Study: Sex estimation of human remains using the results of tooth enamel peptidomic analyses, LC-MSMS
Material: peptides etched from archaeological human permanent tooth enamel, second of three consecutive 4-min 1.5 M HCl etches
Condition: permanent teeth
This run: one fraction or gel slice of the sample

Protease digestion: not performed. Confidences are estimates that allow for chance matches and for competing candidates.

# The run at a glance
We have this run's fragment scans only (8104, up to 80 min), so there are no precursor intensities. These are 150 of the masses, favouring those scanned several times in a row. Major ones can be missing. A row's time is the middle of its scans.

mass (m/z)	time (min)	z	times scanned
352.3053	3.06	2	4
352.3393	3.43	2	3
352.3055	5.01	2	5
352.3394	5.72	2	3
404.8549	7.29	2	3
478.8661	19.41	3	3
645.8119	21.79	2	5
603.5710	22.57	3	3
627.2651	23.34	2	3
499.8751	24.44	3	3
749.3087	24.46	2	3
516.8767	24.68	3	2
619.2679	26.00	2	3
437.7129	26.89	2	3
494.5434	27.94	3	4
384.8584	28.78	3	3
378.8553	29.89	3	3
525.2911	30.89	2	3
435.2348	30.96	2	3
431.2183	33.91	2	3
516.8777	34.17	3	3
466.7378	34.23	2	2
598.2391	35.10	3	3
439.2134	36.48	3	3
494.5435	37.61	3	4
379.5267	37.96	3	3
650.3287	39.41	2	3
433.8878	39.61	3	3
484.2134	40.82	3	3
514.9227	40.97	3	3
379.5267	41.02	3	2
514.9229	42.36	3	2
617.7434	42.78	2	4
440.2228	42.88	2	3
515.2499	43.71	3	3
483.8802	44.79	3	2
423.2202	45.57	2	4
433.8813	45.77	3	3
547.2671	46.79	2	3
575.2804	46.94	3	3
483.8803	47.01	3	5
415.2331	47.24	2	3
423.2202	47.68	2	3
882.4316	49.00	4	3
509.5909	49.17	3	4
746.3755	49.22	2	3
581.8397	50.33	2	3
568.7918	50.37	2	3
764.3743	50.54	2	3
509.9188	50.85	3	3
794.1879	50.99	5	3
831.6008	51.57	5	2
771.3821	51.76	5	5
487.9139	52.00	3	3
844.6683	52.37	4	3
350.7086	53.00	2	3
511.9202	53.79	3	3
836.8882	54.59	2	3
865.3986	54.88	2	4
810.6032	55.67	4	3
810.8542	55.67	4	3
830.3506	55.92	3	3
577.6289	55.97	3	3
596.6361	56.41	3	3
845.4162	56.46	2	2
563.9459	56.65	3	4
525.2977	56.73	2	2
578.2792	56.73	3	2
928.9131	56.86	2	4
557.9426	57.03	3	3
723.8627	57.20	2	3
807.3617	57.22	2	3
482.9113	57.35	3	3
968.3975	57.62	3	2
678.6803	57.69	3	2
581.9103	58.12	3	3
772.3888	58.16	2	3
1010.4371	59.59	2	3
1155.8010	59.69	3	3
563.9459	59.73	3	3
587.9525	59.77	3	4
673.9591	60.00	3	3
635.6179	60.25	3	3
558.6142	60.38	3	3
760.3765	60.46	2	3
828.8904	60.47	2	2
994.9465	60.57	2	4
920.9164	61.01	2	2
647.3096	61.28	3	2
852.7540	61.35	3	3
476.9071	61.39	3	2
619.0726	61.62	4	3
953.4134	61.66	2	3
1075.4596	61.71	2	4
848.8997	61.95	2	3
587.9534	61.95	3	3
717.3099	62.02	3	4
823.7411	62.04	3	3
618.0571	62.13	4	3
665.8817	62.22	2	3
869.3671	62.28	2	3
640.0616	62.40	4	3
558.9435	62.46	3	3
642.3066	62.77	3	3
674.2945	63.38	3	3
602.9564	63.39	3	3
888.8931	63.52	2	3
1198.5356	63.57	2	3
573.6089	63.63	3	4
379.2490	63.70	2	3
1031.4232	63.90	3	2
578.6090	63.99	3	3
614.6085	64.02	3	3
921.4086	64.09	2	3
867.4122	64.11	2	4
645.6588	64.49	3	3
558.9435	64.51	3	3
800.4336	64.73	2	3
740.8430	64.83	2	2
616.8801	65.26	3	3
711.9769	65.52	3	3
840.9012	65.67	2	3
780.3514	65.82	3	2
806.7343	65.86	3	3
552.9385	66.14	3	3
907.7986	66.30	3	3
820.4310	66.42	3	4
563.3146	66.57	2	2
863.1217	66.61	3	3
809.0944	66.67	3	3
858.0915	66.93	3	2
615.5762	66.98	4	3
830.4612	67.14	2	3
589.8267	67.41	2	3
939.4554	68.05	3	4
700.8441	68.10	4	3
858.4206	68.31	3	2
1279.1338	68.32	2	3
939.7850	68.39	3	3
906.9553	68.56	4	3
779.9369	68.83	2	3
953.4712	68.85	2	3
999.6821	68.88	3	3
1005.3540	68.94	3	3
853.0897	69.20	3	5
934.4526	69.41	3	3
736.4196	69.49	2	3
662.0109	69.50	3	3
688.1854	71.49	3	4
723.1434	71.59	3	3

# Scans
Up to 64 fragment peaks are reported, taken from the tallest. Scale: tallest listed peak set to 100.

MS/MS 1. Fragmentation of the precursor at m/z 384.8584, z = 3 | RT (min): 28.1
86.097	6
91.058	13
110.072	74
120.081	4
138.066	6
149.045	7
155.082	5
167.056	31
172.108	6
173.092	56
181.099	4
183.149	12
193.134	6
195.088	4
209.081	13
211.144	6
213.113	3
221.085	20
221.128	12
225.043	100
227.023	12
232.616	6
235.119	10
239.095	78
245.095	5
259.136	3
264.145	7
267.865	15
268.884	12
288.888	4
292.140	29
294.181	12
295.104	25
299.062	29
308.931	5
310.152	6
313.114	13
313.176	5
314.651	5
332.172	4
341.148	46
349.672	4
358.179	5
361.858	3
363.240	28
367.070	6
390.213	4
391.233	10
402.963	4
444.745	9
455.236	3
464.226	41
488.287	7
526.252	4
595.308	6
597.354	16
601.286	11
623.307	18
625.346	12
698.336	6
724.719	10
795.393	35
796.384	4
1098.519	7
Marked peaks: 173.092 = y2 | 310.152 = y3 | 464.226 = y5 | 232.616 = y5^2+ | 601.286 = y6 | 698.336 = y7 | 349.672 = y7^2+ | 795.393 = y8 | 245.095 = b2 | 358.179 = b3 | 455.236 = b4 | 155.082 = y2-18 | 292.140 = y3-18 | 181.099 = b2-64 | 294.181 = b3-64 | 391.233 = b4-64 | 488.287 = b5-64 | 625.346 = b6-64 | 332.172 = internal PPH | 526.252 = internal PHPGH | 623.307 = internal PPHPGH | 86.097 = L/I immonium | 110.072 = H immonium
Assignment: M[Oxidation]PLPPHPGHPG, high
From: Amelogenin, X isoform (AMELX, Q99217) (or a close relative)

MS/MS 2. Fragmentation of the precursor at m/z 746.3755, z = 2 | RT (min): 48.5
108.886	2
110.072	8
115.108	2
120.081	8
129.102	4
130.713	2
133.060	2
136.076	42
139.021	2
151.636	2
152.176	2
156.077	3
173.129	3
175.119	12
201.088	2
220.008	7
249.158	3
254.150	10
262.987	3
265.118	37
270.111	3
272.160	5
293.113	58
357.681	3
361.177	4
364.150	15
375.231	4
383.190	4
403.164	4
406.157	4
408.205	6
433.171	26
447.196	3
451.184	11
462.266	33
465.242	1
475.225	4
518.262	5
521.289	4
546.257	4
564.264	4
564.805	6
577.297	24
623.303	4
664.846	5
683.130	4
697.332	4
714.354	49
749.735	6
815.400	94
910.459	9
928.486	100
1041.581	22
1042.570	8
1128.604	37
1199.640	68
Marked peaks: 175.119 = y1 | 375.231 = y3 | 462.266 = y4 | 577.297 = y5 | 714.354 = y6 | 357.681 = y6^2+ | 815.400 = y7 | 408.205 = y7^2+ | 928.486 = y8 | 1041.581 = y9 | 521.289 = y9^2+ | 1128.604 = y10 | 564.805 = y10^2+ | 1199.640 = y11 | 664.846 = y12^2+ | 293.113 = b2 | 364.150 = b3 | 451.184 = b4 | 564.264 = b5 | 697.332 = y6-17 | 433.171 = b4-18 | 546.257 = b5-18 | 265.118 = a2 | 201.088 = internal EA | 254.150 = internal ASI-18 | 272.160 = internal ASI | 110.072 = H immonium | 136.076 = Y immonium
Assignment: YEASILTHDSSIR, high
From: Fibrinogen gamma chain (FGG, P02679)

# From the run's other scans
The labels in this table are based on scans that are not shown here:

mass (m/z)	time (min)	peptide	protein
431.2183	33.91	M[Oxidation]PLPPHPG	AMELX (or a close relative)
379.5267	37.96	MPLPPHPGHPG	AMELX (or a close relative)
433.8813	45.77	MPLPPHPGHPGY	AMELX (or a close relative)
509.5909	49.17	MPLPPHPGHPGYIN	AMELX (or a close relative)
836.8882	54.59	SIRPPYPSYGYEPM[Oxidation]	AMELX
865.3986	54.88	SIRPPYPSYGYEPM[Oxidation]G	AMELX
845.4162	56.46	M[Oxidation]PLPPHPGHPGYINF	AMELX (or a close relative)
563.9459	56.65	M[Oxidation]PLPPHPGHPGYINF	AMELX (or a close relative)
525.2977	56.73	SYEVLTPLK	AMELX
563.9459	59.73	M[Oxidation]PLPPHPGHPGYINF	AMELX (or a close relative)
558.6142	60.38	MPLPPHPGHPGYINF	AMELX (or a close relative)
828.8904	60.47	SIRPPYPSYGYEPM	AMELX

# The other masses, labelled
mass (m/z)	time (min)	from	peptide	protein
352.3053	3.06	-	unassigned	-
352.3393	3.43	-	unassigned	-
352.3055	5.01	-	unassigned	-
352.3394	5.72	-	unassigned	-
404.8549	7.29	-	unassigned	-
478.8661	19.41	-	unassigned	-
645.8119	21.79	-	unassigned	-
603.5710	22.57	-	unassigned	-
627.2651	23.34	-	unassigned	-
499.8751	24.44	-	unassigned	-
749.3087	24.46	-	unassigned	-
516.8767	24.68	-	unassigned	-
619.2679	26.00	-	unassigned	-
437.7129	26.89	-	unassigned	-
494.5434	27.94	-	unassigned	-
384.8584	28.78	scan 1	M[Oxidation]PLPPHPGHPG	AMELX (or a close relative)
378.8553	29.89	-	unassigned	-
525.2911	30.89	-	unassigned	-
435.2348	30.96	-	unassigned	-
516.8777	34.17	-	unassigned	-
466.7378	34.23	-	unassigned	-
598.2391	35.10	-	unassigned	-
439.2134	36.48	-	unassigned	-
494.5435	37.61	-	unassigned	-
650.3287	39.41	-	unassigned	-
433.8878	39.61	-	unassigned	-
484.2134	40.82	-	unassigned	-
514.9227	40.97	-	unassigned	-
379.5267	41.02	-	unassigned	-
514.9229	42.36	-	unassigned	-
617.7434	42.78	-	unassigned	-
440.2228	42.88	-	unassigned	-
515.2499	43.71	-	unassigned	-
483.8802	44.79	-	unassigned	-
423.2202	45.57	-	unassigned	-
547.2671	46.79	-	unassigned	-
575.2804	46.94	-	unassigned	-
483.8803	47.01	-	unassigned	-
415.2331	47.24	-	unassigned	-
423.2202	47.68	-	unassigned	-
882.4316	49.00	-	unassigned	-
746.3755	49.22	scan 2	YEASILTHDSSIR	FGG
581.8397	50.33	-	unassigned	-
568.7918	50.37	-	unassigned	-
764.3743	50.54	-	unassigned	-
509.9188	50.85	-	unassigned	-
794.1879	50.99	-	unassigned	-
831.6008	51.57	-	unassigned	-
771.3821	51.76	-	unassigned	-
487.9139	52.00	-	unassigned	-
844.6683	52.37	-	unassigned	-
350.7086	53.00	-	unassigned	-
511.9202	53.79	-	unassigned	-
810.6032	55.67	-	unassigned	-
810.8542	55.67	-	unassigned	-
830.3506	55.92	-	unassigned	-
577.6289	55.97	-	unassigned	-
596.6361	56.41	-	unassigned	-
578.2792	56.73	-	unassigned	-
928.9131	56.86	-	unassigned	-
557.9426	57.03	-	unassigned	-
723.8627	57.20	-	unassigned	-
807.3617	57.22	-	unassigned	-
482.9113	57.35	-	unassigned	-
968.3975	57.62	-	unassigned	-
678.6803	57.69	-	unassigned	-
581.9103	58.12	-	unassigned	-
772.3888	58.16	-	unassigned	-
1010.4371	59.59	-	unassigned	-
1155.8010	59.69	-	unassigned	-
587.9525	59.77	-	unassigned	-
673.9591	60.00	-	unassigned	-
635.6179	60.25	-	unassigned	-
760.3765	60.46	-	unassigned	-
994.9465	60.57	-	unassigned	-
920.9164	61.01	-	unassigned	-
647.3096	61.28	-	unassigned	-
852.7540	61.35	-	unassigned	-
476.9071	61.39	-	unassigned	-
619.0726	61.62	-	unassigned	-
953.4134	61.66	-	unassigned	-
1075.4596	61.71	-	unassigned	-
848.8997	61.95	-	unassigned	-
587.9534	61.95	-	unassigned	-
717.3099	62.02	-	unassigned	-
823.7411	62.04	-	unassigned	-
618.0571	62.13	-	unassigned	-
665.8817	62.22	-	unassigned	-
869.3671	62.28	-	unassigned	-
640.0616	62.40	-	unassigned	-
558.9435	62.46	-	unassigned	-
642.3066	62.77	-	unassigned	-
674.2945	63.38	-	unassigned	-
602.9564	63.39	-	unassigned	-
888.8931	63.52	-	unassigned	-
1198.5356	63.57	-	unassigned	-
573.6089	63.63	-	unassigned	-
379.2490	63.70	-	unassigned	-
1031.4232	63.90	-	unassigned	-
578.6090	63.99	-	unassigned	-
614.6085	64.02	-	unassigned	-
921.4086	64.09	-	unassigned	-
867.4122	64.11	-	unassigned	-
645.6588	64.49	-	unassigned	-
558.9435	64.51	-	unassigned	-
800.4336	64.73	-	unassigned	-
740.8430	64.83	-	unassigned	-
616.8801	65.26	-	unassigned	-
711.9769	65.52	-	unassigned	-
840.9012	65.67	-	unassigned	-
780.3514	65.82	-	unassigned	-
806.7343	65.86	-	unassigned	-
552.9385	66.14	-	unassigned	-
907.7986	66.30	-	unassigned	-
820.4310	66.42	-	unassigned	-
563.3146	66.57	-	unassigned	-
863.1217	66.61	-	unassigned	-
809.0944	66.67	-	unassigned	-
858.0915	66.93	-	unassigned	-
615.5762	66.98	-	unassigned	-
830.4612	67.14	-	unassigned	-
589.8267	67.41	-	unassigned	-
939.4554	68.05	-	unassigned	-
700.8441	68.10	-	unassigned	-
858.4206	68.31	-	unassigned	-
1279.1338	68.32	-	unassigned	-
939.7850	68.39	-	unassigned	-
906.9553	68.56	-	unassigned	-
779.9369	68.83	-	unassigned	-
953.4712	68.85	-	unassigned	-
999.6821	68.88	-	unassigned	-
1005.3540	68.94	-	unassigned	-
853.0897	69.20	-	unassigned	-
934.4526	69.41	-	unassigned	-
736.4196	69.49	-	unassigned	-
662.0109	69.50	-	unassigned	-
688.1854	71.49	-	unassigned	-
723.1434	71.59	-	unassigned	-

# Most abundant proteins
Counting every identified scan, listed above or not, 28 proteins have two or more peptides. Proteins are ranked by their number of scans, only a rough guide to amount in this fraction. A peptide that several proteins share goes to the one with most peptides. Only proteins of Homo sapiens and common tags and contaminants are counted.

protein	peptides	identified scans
Amelogenin, X isoform (AMELX, Q99217)	31	81
Enamelin (ENAM, Q9NRM1)	21	25
Lysozyme C (LYZ, P00698, Gallus gallus), a common contaminant	14	21
Fibrinogen alpha chain (FGA, P02671)	12	14
Fibrinogen gamma chain (FGG, P02679)	8	11
Fibrinogen beta chain (FGB, P02675)	7	9
Heat shock 70 kDa protein 1A (HSPA1A, P0DMV8)	7	7
Albumin (ALB, P02769, Bos taurus), a common contaminant	5	6
Histone H4 (H4C1, P62805)	4	5
Cytochrome c (CYCS, P62894, Bos taurus), a common contaminant	4	5
Prothrombin (F2, P00734)	4	4
Elongation factor 1-alpha 1 (EEF1A1, P68104) (or a close relative)	4	4
Albumin (ALB, P02768)	4	4
Keratin, type II cytoskeletal 1 (KRT1, P04264), a common contaminant	4	4
Apolipoprotein A-I (APOA1, P02647)	4	4
Actin, cytoplasmic 2 (ACTG1, P63261) (or a close relative)	3	3
Apolipoprotein A-IV (APOA4, P06727)	3	3
Apolipoprotein E (APOE, P02649)	3	3
Apolipoprotein A-II (APOA2, P02652)	2	2
Immunoglobulin heavy constant mu (IGHM, P01871) (or a close relative)	2	2
Keratin, type I cytoskeletal 9 (KRT9, P35527), a common contaminant	2	2
Clusterin (CLU, P10909)	2	2
Complement C4-A (C4A, P0C0L4) (or a close relative)	2	2
Glyceraldehyde-3-phosphate dehydrogenase, testis-specific (GAPDHS, O14556)	2	2
Heat shock protein HSP 90-beta (HSP90AB1, P08238) (or a close relative)	2	2
Trypsin (P00761, Sus scrofa), a common contaminant	2	2
Alpha-2-HS-glycoprotein (AHSG, P12763, Bos taurus), a common contaminant	2	2
Streptavidin (P22629, Streptomyces avidinii), a common contaminant	2	2